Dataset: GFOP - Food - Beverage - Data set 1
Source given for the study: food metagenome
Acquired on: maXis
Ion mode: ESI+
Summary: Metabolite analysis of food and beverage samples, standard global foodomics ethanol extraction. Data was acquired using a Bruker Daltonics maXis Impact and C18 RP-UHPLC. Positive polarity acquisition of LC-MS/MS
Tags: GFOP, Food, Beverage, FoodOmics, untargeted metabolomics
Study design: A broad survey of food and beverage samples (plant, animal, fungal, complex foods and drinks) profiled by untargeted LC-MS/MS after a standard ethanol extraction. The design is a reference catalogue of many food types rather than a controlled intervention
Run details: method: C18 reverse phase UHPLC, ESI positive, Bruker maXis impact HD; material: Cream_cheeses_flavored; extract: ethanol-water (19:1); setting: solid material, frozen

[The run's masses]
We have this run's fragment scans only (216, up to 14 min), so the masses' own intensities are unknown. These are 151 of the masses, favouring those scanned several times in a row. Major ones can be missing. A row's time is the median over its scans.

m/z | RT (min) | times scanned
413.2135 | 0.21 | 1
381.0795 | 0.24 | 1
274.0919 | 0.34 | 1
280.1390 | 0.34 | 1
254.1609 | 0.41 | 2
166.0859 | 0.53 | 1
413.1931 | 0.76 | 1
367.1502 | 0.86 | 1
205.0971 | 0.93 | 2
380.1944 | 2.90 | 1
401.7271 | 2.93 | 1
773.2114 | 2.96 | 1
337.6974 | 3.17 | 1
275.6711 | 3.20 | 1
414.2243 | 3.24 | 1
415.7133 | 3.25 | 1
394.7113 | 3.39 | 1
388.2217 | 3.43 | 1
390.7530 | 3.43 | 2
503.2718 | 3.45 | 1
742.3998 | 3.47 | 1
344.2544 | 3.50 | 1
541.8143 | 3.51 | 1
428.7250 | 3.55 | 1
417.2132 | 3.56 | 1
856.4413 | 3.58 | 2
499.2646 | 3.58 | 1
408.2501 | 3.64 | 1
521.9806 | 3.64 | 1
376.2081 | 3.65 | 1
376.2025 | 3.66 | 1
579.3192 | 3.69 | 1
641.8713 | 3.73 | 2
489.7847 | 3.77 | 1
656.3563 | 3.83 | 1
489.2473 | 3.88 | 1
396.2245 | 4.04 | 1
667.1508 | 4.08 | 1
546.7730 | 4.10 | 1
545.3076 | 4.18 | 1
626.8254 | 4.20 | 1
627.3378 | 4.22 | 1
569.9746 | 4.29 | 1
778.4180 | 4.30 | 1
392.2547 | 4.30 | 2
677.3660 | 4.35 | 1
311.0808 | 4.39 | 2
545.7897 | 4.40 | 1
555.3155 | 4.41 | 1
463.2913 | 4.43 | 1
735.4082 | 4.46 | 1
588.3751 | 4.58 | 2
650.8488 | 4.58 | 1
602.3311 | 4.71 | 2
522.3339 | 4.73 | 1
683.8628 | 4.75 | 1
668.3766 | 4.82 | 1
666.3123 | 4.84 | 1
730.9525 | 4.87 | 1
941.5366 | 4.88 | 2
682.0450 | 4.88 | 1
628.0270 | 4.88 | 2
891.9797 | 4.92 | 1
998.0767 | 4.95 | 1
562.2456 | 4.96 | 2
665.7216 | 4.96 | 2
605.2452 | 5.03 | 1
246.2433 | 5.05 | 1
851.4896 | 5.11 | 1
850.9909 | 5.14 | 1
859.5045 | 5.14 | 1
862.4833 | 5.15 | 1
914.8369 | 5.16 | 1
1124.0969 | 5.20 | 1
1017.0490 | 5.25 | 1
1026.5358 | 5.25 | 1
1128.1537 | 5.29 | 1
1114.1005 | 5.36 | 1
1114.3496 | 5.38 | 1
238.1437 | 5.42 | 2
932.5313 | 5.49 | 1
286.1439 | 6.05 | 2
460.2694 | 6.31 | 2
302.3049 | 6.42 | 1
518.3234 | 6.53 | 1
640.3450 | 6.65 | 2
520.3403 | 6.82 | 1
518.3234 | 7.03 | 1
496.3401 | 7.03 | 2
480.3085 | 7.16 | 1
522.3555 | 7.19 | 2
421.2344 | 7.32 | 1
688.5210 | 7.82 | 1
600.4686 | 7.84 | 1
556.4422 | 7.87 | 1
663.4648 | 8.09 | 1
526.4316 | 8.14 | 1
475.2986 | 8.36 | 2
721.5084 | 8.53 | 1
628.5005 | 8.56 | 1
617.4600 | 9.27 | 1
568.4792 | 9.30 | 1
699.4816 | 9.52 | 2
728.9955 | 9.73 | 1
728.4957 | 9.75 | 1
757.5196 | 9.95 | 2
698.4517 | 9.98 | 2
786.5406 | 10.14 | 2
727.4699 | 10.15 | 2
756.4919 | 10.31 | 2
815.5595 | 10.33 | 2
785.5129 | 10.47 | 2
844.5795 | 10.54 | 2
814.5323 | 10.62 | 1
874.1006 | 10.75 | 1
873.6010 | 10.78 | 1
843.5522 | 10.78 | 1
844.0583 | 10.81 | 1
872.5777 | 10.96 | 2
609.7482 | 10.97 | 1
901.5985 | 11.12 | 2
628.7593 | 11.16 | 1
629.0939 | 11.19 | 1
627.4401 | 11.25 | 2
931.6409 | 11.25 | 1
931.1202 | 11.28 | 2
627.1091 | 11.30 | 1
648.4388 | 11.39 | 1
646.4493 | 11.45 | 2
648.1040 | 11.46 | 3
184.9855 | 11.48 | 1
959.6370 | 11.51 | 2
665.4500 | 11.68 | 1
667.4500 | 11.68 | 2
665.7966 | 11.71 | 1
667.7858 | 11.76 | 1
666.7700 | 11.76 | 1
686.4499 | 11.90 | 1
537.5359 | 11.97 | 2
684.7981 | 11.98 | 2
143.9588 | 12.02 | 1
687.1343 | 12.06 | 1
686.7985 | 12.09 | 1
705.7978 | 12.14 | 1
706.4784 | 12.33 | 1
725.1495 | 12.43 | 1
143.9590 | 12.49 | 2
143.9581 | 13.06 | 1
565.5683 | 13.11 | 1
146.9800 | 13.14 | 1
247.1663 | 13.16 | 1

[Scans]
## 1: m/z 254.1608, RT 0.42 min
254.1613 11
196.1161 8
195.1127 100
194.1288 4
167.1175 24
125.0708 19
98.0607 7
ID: Tentatively Verpacamide A, NC(N)=NCCCC1NC(=O)C2CCCN2C1=O or a related isomer (C11H19N5O2, [M+H]+). Class: Carboxylic acids and derivatives.
Assigned peaks: 98.0607 C5H8NO+; 125.0708 C6H9N2O+; 167.1175 C9H15N2O+ loss of C2H5N3O; 195.1127 C10H15N2O2+ loss of CH5N3; 254.1613 precursor

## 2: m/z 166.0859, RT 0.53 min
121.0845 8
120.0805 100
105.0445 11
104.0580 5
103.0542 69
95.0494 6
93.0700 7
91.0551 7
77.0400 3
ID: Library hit: Phenylalanine; C9H11NO2; [M+H]+; NC(Cc1ccccc1)C(=O)O. Belongs to Organic acids and derivatives / Carboxylic acids and derivatives.
Assigned peaks: 91.0551 C7H7+ benzyl/tropylium; 93.0700 C7H9+ (piece *Cc1ccccc1); 95.0494 C6H7O+ loss of C3H5NO; 103.0542 C8H7+ loss of CH5NO2; 120.0805 C8H10N+ phenylalanine immonium

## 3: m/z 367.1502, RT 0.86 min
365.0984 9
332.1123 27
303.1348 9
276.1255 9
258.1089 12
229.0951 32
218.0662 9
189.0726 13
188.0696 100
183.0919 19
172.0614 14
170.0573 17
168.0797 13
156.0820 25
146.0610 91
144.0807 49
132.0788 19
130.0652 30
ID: [M+H]+ of C17H22N2O7, probably 1-beta-D-Glucopyranosyl-L-tryptophan, NC(Cc1cn(C2OC(CO)C(O)C(O)C2O)c2ccccc12)C(=O)O. Class: Nucleoside and nucleotide analogues.
Assigned peaks: 130.0652 C9H8N+ indolylmethyl (quinolinium); 144.0807 C10H10N+; 168.0797 C12H10N+; 170.0573 C8H10O4+•; 183.0919 C12H11N2+; 188.0696 C11H10NO2+; 218.0662 C8H12NO6+; 229.0951 C10H15NO5+•; 258.1089 C12H18O6+•; 303.1348 C16H19N2O4+ loss of CH2O2 + H2O; 332.1123 C17H18NO6+ loss of H2O + NH3
Structure candidates for C17H22N2O7 [M+H]+, most likely first: 1-beta-D-Glucopyranosyl-L-tryptophan, NC(Cc1cn(C2OC(CO)C(O)C(O)C2O)c2ccccc12)C(=O)O 70%; Tryptophan 2-C-mannoside, NC(Cc1c(C2OC(CO)C(O)C(O)C2O)[nH]c2ccccc12)C(=O)O 9%; not listed 21%

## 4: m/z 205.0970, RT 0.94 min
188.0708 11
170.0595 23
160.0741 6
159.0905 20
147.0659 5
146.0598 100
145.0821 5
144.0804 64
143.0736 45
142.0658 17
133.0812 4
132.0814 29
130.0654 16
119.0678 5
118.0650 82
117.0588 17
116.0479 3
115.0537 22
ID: Putatively Tryptophan (C11H12N2O2, [M+H]+): NC(Cc1c[nH]c2ccccc12)C(=O)O. Belongs to Organoheterocyclic compounds > Indoles and derivatives.
Assigned peaks: 115.0537 C9H7+ loss of C2H6N2O2; 118.0650 C8H8N+ (piece *c1c[nH]c2ccccc12); 130.0654 C9H8N+ indolylmethyl (quinolinium); 132.0814 C9H10N+ (piece *Cc1c[nH]c2ccccc12); 142.0658 C10H8N+ loss of CH5NO2; 143.0736 C10H9N+•; 144.0804 C10H10N+ loss of CH3NO2; 146.0598 C9H8NO+ loss of C2H5NO; 170.0595 C11H8NO+ loss of H2O + NH3; 188.0708 C11H10NO2+ loss of NH3

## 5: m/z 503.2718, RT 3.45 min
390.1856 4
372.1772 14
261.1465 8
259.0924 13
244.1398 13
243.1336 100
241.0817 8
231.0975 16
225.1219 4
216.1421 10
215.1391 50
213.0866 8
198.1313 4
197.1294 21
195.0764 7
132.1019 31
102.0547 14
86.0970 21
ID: Tentatively CC(C)CC(N)C(=O)NC(CCC(=O)O)C(=O)NC(CCC(=O)O)C(=O)NC(CC(C)C)C(=O)O or a related isomer (C22H38N4O9, [M+H]+). Class: Polypeptides.
Assigned peaks: 86.0970 C5H12N+; 102.0547 C4H8NO2+; 132.1019 C6H14NO2+; 195.0764 C9H11N2O3+; 213.0866 C9H13N2O4+; 215.1391 C10H19N2O3+; 231.0975 C9H15N2O5+; 241.0817 C10H13N2O5+; 243.1336 C11H19N2O4+; 259.0924 C10H15N2O6+; 372.1772 C16H26N3O7+; 390.1856 C16H28N3O8+
Structure candidates for C22H38N4O9 [M+H]+, most likely first: CC(C)CC(N)C(=O)NC(CCC(=O)O)C(=O)NC(CCC(=O)O)C(=O)NC(CC(C)C)C(=O)O 34%; not listed 66%

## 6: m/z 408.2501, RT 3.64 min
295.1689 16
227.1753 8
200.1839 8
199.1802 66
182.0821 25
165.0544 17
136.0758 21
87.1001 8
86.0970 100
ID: Tentatively Ile-Ile-Tyr, CCC(C)C(N)C(=O)NC(C(=O)NC(Cc1ccc(O)cc1)C(=O)O)C(C)CC or a related isomer (C21H33N3O5, [M+H]+). Class: Polypeptides.
Assigned peaks: 86.0970 C5H12N+; 136.0758 C8H10NO+; 165.0544 C9H9O3+; 182.0821 C9H12NO3+; 199.1802 C11H23N2O+; 227.1753 C12H23N2O2+; 295.1689 C20H23O2+
Structure candidates for C21H33N3O5 [M+H]+, most likely first: Ile-Ile-Tyr, CCC(C)C(N)C(=O)NC(C(=O)NC(Cc1ccc(O)cc1)C(=O)O)C(C)CC 14%; Ile-Leu-Tyr, CCC(C)C(N)C(=O)NC(CC(C)C)C(=O)NC(Cc1ccc(O)cc1)C(=O)O 8%; Leu-Leu-Tyr, CC(C)CC(N)C(=O)NC(CC(C)C)C(=O)NC(Cc1ccc(O)cc1)C(=O)O 6%; Leu-Ile-Tyr, CCC(C)C(NC(=O)C(N)CC(C)C)C(=O)NC(Cc1ccc(O)cc1)C(=O)O 6%; not listed 66%

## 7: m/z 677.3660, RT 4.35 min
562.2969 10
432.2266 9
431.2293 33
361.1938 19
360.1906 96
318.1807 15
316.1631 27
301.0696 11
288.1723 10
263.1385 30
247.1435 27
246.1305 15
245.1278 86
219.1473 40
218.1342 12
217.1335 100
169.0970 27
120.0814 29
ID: Likely CC(NC(=O)C(NC(=O)C(N)Cc1ccccc1)C(C)C)C(=O)N1CCCC1C(=O)NC(Cc1ccccc1)C(=O)N1CCCC1C(=O)O or a close isomer (C36H48N6O7, [M+H]+). Class: Polypeptides.
Assigned peaks: 120.0814 C8H10N+; 169.0970 C8H13N2O2+; 217.1335 C13H17N2O+; 245.1278 C14H17N2O2+; 247.1435 C14H19N2O2+; 263.1385 C14H19N2O3+; 288.1723 C18H24O3+•; 301.0696 C16H13O6+; 318.1807 C17H24N3O3+; 360.1906 C19H26N3O4+; 431.2293 C22H31N4O5+

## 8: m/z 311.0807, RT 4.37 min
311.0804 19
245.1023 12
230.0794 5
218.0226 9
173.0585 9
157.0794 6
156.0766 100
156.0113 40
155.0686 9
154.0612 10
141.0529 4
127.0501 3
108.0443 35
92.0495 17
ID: [M+H]+ of C12H14N4O4S, probably Sulfadimethoxine, COc1cc(NS(=O)(=O)c2ccc(N)cc2)nc(OC)n1. Class: Benzene and substituted derivatives.
Assigned peaks: 92.0495 C6H6N+ (piece *c1ccc(N)cc1); 108.0443 C6H6NO+; 154.0612 C6H8N3O2+ (piece *Nc1cc(OC)nc(OC)n1); 156.0113 C6H6NO2S+ (piece *S(=O)(=O)c1ccc(N)cc1); 156.0766 C6H10N3O2+ (piece *Nc1cc(OC)nc(OC)n1); 218.0226 C6H8N3O4S+ (piece *S(=O)(=O)Nc1cc(OC)nc(OC)n1); 245.1023 C12H13N4O2+ loss of H2O2S; 311.0804 precursor
Structure candidates for C12H14N4O4S [M+H]+, most likely first: Sulfadimethoxine, COc1cc(NS(=O)(=O)c2ccc(N)cc2)nc(OC)n1 79%; sulphamoprine, COc1cc(OC)nc(NS(=O)(=O)c2ccc(N)cc2)n1 9%; Sulfadoxine, COc1ncnc(NS(=O)(=O)c2ccc(N)cc2)c1OC 5%; not listed 7%

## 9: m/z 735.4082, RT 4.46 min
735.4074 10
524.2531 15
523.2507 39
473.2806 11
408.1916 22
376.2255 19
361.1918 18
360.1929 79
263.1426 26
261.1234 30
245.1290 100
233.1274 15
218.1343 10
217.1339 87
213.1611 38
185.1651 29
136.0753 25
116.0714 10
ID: Tentatively CC(C)CC(N)C(=O)NC(C(=O)NC(Cc1ccc(O)cc1)C(=O)N1CCCC1C(=O)NC(Cc1ccccc1)C(=O)N1CCCC1C(=O)O)C(C)C or a related isomer (C39H54N6O8, [M+H]+). Class: Polypeptides.
Assigned peaks: 116.0714 C5H10NO2+; 136.0753 C8H10NO+; 185.1651 C10H21N2O+; 217.1339 C13H17N2O+; 245.1290 C14H17N2O2+; 261.1234 C14H17N2O3+; 263.1426 C19H19O+; 361.1918 C23H25N2O2+; 408.1916 C23H26N3O4+; 473.2806 C30H37N2O3+; 523.2507 C23H35N6O8+; 735.4074 precursor
Structure candidates for C39H54N6O8 [M+H]+, most likely first: CC(C)CC(N)C(=O)NC(C(=O)NC(Cc1ccc(O)cc1)C(=O)N1CCCC1C(=O)NC(Cc1ccccc1)C(=O)N1CCCC1C(=O)O)C(C)C 38%; CCC(C)C(NC(=O)C(N)C(C)C)C(=O)NC(Cc1ccc(O)cc1)C(=O)N1CCCC1C(=O)NC(Cc1ccccc1)C(=O)N1CCCC1C(=O)O (in silico) 3%; not listed 59%

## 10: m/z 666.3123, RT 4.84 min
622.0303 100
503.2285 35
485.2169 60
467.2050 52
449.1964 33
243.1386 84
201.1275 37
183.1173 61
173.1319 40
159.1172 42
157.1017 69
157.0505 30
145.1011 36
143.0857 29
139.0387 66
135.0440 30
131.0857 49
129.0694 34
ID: Tentatively Natamycin, CC1CC=CC=CC=CC=CC(OC2OC(C)C(O)C(N)C2O)CC2OC(O)(CC(O)CC3OC3C=CC(=O)O1)CC(O)C2C(=O)O (C33H47NO13, [M+H]+). Class: Organooxygen compounds.
Assigned peaks: 129.0694 C10H9+; 131.0857 C10H11+; 135.0440 C8H7O2+; 139.0387 C7H7O3+; 143.0857 C11H11+; 145.1011 C11H13+; 157.1017 C12H13+; 159.1172 C12H15+; 173.1319 C13H17+; 183.1173 C14H15+; 201.1275 C14H17O+; 243.1386 C16H19O2+; 485.2169 C27H33O8+; 503.2285 C27H35O9+
Structure candidates for C33H47NO13 [M+H]+, most likely first: Natamycin, CC1CC=CC=CC=CC=CC(OC2OC(C)C(O)C(N)C2O)CC2OC(O)(CC(O)CC3OC3C=CC(=O)O1)CC(O)C2C(=O)O 52%; CC1CC=CC=CC=CC=CC(OC2OC(C)C(O)C(N)C2O)CC(O)C(C(=O)O)C(O)CC(=O)CC(O)CC2OC2C=CC(=O)O1 23%; CC1CC=CC=CC=CC=CC(OC2OC(C)C(N)C(O)C2O)CC2OC(O)(CC(O)CC3OC3C=CC(=O)O1)CC(O)C2C(=O)O 13%; not listed 12%

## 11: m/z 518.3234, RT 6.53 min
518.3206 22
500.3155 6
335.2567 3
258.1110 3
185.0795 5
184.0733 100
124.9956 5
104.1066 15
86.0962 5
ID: [M+H]+ of LPC 18:3, C26H48NO7P (rule-based lipid annotation).
Assigned peaks: 86.0962 C5H12N+; 104.1066 C5H14NO+; 184.0733 C5H15NO4P+; 500.3155 C26H47NO6P+ loss of H2O; 518.3206 precursor

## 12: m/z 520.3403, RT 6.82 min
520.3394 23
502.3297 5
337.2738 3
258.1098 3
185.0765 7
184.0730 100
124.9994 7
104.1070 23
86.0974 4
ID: [M+H]+ of LPC 18:2, C26H50NO7P (rule-based lipid annotation).
Assigned peaks: 86.0974 C5H12N+; 104.1070 C5H14NO+; 124.9994 C2H6O4P+; 184.0730 C5H15NO4P+; 502.3297 C26H49NO6P+ loss of H2O; 520.3394 precursor

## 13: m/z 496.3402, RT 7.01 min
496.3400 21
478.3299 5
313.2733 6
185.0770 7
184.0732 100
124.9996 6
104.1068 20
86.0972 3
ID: lysophosphatidylcholine; LPC 16:0; C24H50NO7P; [M+H]+.
Assigned peaks: 104.1068 C5H14NO+; 124.9996 C2H6O4P+; 184.0732 C5H15NO4P+; 313.2733 C19H37O3+; 478.3299 C24H49NO6P+ loss of H2O; 496.3400 precursor

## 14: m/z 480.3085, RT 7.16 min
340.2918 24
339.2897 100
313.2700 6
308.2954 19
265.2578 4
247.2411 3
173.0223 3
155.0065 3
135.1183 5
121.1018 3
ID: LPE 18:1, C23H46NO7P, [M+H]+; lysophosphatidylethanolamine by its class-specific fragments.
Assigned peaks: 308.2954 C20H38NO+; 339.2897 C21H39O3+

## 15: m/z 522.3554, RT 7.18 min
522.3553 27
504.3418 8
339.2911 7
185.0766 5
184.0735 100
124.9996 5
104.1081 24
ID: lysophosphatidylcholine; LPC 18:1; C26H52NO7P; [M+H]+.
Assigned peaks: 124.9996 C2H6O4P+; 184.0735 C5H15NO4P+; 522.3553 precursor

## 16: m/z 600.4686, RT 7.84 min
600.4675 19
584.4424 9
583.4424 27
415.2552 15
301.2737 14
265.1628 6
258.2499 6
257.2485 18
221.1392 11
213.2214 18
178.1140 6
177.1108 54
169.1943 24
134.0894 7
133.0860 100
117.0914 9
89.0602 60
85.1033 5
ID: Tentatively Polidocanol, CCCCCCCCCCCCOCCOCCOCCOCCOCCOCCOCCOCCOCCO or a related isomer (C30H62O10, [M+NH4]+). Class: Organooxygen compounds.
Assigned peaks: 89.0602 C4H9O2+; 117.0914 C6H13O2+; 133.0860 C6H13O3+; 169.1943 C12H25+; 213.2214 C14H29O+; 221.1392 C10H21O5+; 257.2485 C16H33O2+; 301.2737 C18H37O3+; 415.2552 C18H39O10+; 583.4424 C30H63O10+ loss of NH3; 600.4675 precursor

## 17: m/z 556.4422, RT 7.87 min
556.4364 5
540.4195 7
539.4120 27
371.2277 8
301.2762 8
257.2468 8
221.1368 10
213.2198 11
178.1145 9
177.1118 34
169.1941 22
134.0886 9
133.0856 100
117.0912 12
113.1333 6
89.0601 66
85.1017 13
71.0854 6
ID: Tentatively Octaethylene glycol monododecyl ether, CCCCCCCCCCCCOCCOCCOCCOCCOCCOCCOCCOCCO or a related isomer (C28H58O9, [M+NH4]+). Class: Organooxygen compounds.
Assigned peaks: 71.0854 C5H11+; 85.1017 C6H13+; 89.0601 C4H9O2+; 113.1333 C8H17+; 117.0912 C6H13O2+; 133.0856 C6H13O3+; 169.1941 C12H25+; 177.1118 C8H17O4+; 257.2468 C16H33O2+; 371.2277 C16H35O9+; 556.4364 precursor

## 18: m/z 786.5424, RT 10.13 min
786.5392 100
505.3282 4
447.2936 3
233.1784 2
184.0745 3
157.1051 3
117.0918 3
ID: Likely the lipid PC O-36:6 (C44H78NO7P, [M+Na]+). Another ion of the same compound would help confirm this.
Assigned peaks: 117.0918 C6H13O2+; 233.1784 C15H23NO+•; 786.5392 precursor

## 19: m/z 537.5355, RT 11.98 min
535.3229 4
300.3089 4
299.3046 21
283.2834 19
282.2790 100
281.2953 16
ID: Tentatively N-[2-(hexadecanoylamino)ethyl]hexadecanamide, CCCCCCCCCCCCCCCC(=O)NCCNC(=O)CCCCCCCCCCCCCCC or a related isomer (C34H68N2O2, [M+H]+). Class: Fatty Acyls.
Assigned peaks: 281.2953 C18H37N2+; 282.2790 C18H36NO+; 299.3046 C18H39N2O+

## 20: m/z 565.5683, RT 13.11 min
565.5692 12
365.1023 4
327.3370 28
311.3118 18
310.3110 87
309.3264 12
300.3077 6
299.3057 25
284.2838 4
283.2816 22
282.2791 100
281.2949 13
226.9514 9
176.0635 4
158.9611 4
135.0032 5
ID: Tentatively N-[2-(hexadecanoylamino)ethyl]octadecanamide, CCCCCCCCCCCCCCCCCC(=O)NCCNC(=O)CCCCCCCCCCCCCCC or a related isomer (C36H72N2O2, [M+H]+). Class: Fatty Acyls.
Assigned peaks: 281.2949 C18H37N2+; 282.2791 C18H36NO+; 299.3057 C18H39N2O+; 309.3264 C20H41N2+; 310.3110 C20H40NO+; 327.3370 C20H43N2O+; 565.5692 precursor

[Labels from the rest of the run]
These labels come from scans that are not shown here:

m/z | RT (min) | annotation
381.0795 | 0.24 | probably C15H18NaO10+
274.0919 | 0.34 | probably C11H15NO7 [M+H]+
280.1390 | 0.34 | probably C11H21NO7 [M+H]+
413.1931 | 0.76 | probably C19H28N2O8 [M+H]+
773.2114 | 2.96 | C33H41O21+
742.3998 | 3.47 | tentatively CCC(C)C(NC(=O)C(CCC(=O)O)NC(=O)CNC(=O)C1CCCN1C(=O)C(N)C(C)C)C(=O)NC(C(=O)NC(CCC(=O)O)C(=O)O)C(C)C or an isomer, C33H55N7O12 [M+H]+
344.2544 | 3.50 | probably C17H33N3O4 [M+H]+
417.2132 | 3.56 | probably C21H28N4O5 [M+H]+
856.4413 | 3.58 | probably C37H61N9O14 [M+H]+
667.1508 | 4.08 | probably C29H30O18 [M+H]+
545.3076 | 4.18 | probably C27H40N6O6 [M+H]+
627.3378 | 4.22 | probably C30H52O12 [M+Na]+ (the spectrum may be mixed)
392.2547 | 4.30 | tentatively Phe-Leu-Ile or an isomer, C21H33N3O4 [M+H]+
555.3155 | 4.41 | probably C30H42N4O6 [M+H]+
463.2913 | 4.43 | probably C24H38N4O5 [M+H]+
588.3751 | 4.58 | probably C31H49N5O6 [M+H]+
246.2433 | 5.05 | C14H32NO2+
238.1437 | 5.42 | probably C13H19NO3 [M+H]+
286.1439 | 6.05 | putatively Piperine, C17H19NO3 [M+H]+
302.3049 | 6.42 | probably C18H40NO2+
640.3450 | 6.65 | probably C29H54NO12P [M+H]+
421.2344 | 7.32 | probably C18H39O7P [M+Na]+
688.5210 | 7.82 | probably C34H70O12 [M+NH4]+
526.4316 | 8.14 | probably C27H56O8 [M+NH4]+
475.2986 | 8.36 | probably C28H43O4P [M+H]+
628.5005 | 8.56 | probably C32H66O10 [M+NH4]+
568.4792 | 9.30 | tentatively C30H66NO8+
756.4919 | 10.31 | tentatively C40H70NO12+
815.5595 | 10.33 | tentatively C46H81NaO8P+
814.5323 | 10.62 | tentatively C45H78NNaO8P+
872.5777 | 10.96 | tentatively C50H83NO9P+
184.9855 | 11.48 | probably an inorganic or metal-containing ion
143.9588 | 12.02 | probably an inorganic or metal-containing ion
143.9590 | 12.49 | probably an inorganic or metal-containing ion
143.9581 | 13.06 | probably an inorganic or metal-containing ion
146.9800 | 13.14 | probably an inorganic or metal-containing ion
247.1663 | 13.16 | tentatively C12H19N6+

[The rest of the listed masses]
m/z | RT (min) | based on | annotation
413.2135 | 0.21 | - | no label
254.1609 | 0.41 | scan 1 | tentatively Verpacamide A or an isomer, C11H19N5O2 [M+H]+
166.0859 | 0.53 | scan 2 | putatively Phenylalanine, C9H11NO2 [M+H]+
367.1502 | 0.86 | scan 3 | likely 1-beta-D-Glucopyranosyl-L-tryptophan, C17H22N2O7 [M+H]+
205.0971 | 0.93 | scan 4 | putatively Tryptophan, C11H12N2O2 [M+H]+
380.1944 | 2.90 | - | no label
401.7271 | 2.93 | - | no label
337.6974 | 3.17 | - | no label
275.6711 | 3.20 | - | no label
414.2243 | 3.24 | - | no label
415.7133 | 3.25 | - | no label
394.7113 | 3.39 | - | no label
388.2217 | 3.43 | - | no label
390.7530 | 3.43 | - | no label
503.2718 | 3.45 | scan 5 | tentatively CC(C)CC(N)C(=O)NC(CCC(=O)O)C(=O)NC(CCC(=O)O)C(=O)NC(CC(C)C)C(=O)O or an isomer, C22H38N4O9 [M+H]+
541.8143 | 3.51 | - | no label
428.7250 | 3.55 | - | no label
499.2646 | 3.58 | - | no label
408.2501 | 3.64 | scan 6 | tentatively Ile-Ile-Tyr or an isomer, C21H33N3O5 [M+H]+
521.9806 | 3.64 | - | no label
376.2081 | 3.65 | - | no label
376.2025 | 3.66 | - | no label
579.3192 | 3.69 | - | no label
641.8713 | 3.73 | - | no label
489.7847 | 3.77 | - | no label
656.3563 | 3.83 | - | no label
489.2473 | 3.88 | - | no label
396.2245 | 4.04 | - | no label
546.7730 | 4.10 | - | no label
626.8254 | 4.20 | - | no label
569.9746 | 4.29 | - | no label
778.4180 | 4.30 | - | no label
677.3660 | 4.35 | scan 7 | likely CC(NC(=O)C(NC(=O)C(N)Cc1ccccc1)C(C)C)C(=O)N1CCCC1C(=O)NC(Cc1ccccc1)C(=O)N1CCCC1C(=O)O or an isomer, C36H48N6O7 [M+H]+
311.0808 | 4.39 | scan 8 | likely Sulfadimethoxine, C12H14N4O4S [M+H]+, often an added standard
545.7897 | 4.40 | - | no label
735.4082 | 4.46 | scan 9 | tentatively CC(C)CC(N)C(=O)NC(C(=O)NC(Cc1ccc(O)cc1)C(=O)N1CCCC1C(=O)NC(Cc1ccccc1)C(=O)N1CCCC1C(=O)O)C(C)C or an isomer, C39H54N6O8 [M+H]+
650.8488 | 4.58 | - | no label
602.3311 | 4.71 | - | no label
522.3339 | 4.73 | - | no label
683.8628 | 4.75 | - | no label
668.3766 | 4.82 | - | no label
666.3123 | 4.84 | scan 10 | tentatively Natamycin, C33H47NO13 [M+H]+
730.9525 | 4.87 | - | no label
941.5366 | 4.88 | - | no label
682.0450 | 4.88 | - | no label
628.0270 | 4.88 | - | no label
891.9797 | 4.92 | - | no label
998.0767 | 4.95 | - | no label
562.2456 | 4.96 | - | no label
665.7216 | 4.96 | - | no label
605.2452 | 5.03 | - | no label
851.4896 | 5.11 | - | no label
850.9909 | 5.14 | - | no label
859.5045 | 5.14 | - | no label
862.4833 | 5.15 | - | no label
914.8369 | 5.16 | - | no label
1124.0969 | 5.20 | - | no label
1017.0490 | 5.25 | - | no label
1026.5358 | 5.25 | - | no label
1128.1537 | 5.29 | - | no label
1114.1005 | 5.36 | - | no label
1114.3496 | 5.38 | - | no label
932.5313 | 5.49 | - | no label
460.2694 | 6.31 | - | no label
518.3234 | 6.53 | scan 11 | LPC 18:3, C26H48NO7P [M+H]+
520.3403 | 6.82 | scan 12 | LPC 18:2, C26H50NO7P [M+H]+
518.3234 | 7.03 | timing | probably [M+Na]+ of the molecule that gives 496.3401 (LPC 16:0)
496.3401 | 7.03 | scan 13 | LPC 16:0, C24H50NO7P [M+H]+
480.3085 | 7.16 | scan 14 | LPE 18:1, C23H46NO7P [M+H]+
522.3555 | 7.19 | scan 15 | LPC 18:1, C26H52NO7P [M+H]+
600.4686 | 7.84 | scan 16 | tentatively Polidocanol or an isomer, C30H62O10 [M+NH4]+, usually a lab contaminant
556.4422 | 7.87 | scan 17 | tentatively Octaethylene glycol monododecyl ether or an isomer, C28H58O9 [M+NH4]+, usually a lab contaminant
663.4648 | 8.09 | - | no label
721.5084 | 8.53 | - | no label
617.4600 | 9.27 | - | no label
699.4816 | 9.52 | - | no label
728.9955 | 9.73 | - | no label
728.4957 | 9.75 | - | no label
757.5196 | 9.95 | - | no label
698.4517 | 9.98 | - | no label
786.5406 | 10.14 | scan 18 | likely PC O-36:6, C44H78NO7P [M+Na]+
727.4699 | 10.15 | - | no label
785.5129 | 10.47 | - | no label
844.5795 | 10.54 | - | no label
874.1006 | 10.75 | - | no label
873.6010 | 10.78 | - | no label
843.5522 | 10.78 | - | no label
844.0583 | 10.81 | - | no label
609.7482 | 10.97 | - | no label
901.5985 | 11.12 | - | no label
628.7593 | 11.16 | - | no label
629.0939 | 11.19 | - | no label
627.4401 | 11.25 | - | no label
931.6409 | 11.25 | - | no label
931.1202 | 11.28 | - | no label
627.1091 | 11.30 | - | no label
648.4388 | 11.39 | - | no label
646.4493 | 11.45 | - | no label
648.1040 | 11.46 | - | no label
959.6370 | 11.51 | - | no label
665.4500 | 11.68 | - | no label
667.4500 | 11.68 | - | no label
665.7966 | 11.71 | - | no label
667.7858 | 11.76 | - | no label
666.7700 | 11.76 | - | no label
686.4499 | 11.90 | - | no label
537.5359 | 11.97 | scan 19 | tentatively N-[2-(hexadecanoylamino)ethyl]hexadecanamide or an isomer, C34H68N2O2 [M+H]+, usually a lab contaminant
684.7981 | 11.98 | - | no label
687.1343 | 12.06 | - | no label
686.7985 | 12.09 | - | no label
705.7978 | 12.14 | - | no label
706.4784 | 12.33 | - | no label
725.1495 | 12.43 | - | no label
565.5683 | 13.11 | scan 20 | tentatively N-[2-(hexadecanoylamino)ethyl]octadecanamide or an isomer, C36H72N2O2 [M+H]+, usually a lab contaminant

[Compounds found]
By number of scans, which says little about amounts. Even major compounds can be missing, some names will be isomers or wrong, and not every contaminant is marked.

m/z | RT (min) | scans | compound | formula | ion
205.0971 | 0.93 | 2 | putatively Tryptophan | C11H12N2O2 | [M+H]+
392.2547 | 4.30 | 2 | tentatively Phe-Leu-Ile or an isomer | C21H33N3O4 | [M+H]+
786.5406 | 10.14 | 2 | likely PC O-36:6 | C44H78NO7P | [M+Na]+
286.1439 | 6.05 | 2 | putatively Piperine | C17H19NO3 | [M+H]+
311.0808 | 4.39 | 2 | likely Sulfadimethoxine, often an added standard | C12H14N4O4S | [M+H]+
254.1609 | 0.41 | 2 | tentatively Verpacamide A or an isomer | C11H19N5O2 | [M+H]+
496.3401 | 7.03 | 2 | LPC 16:0 | C24H50NO7P | [M+H]+
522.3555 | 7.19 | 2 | LPC 18:1 | C26H52NO7P | [M+H]+
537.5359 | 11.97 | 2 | tentatively N-[2-(hexadecanoylamino)ethyl]hexadecanamide or an isomer, usually a lab contaminant | C34H68N2O2 | [M+H]+
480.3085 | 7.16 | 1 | LPE 18:1 | C23H46NO7P | [M+H]+
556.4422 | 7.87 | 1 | tentatively Octaethylene glycol monododecyl ether or an isomer, usually a lab contaminant | C28H58O9 | [M+NH4]+
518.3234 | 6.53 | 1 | LPC 18:3 | C26H48NO7P | [M+H]+
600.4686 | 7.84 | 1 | tentatively Polidocanol or an isomer, usually a lab contaminant | C30H62O10 | [M+NH4]+
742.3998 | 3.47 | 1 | tentatively CCC(C)C(NC(=O)C(CCC(=O)O)NC(=O)CNC(=O)C1CCCN1C(=O)C(N)C(C)C)C(=O)NC(C(=O)NC(CCC(=O)O)C(=O)O)C(C)C or an isomer | C33H55N7O12 | [M+H]+
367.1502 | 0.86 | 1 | likely 1-beta-D-Glucopyranosyl-L-tryptophan | C17H22N2O7 | [M+H]+
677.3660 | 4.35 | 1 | likely CC(NC(=O)C(NC(=O)C(N)Cc1ccccc1)C(C)C)C(=O)N1CCCC1C(=O)NC(Cc1ccccc1)C(=O)N1CCCC1C(=O)O or an isomer | C36H48N6O7 | [M+H]+
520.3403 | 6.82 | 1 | LPC 18:2 | C26H50NO7P | [M+H]+
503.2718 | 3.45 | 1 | tentatively CC(C)CC(N)C(=O)NC(CCC(=O)O)C(=O)NC(CCC(=O)O)C(=O)NC(CC(C)C)C(=O)O or an isomer | C22H38N4O9 | [M+H]+
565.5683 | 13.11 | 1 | tentatively N-[2-(hexadecanoylamino)ethyl]octadecanamide or an isomer, usually a lab contaminant | C36H72N2O2 | [M+H]+
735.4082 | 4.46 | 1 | tentatively CC(C)CC(N)C(=O)NC(C(=O)NC(Cc1ccc(O)cc1)C(=O)N1CCCC1C(=O)NC(Cc1ccccc1)C(=O)N1CCCC1C(=O)O)C(C)C or an isomer | C39H54N6O8 | [M+H]+
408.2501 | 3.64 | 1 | tentatively Ile-Ile-Tyr or an isomer | C21H33N3O5 | [M+H]+
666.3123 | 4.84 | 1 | tentatively Natamycin | C33H47NO13 | [M+H]+
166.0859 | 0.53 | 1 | putatively Phenylalanine | C9H11NO2 | [M+H]+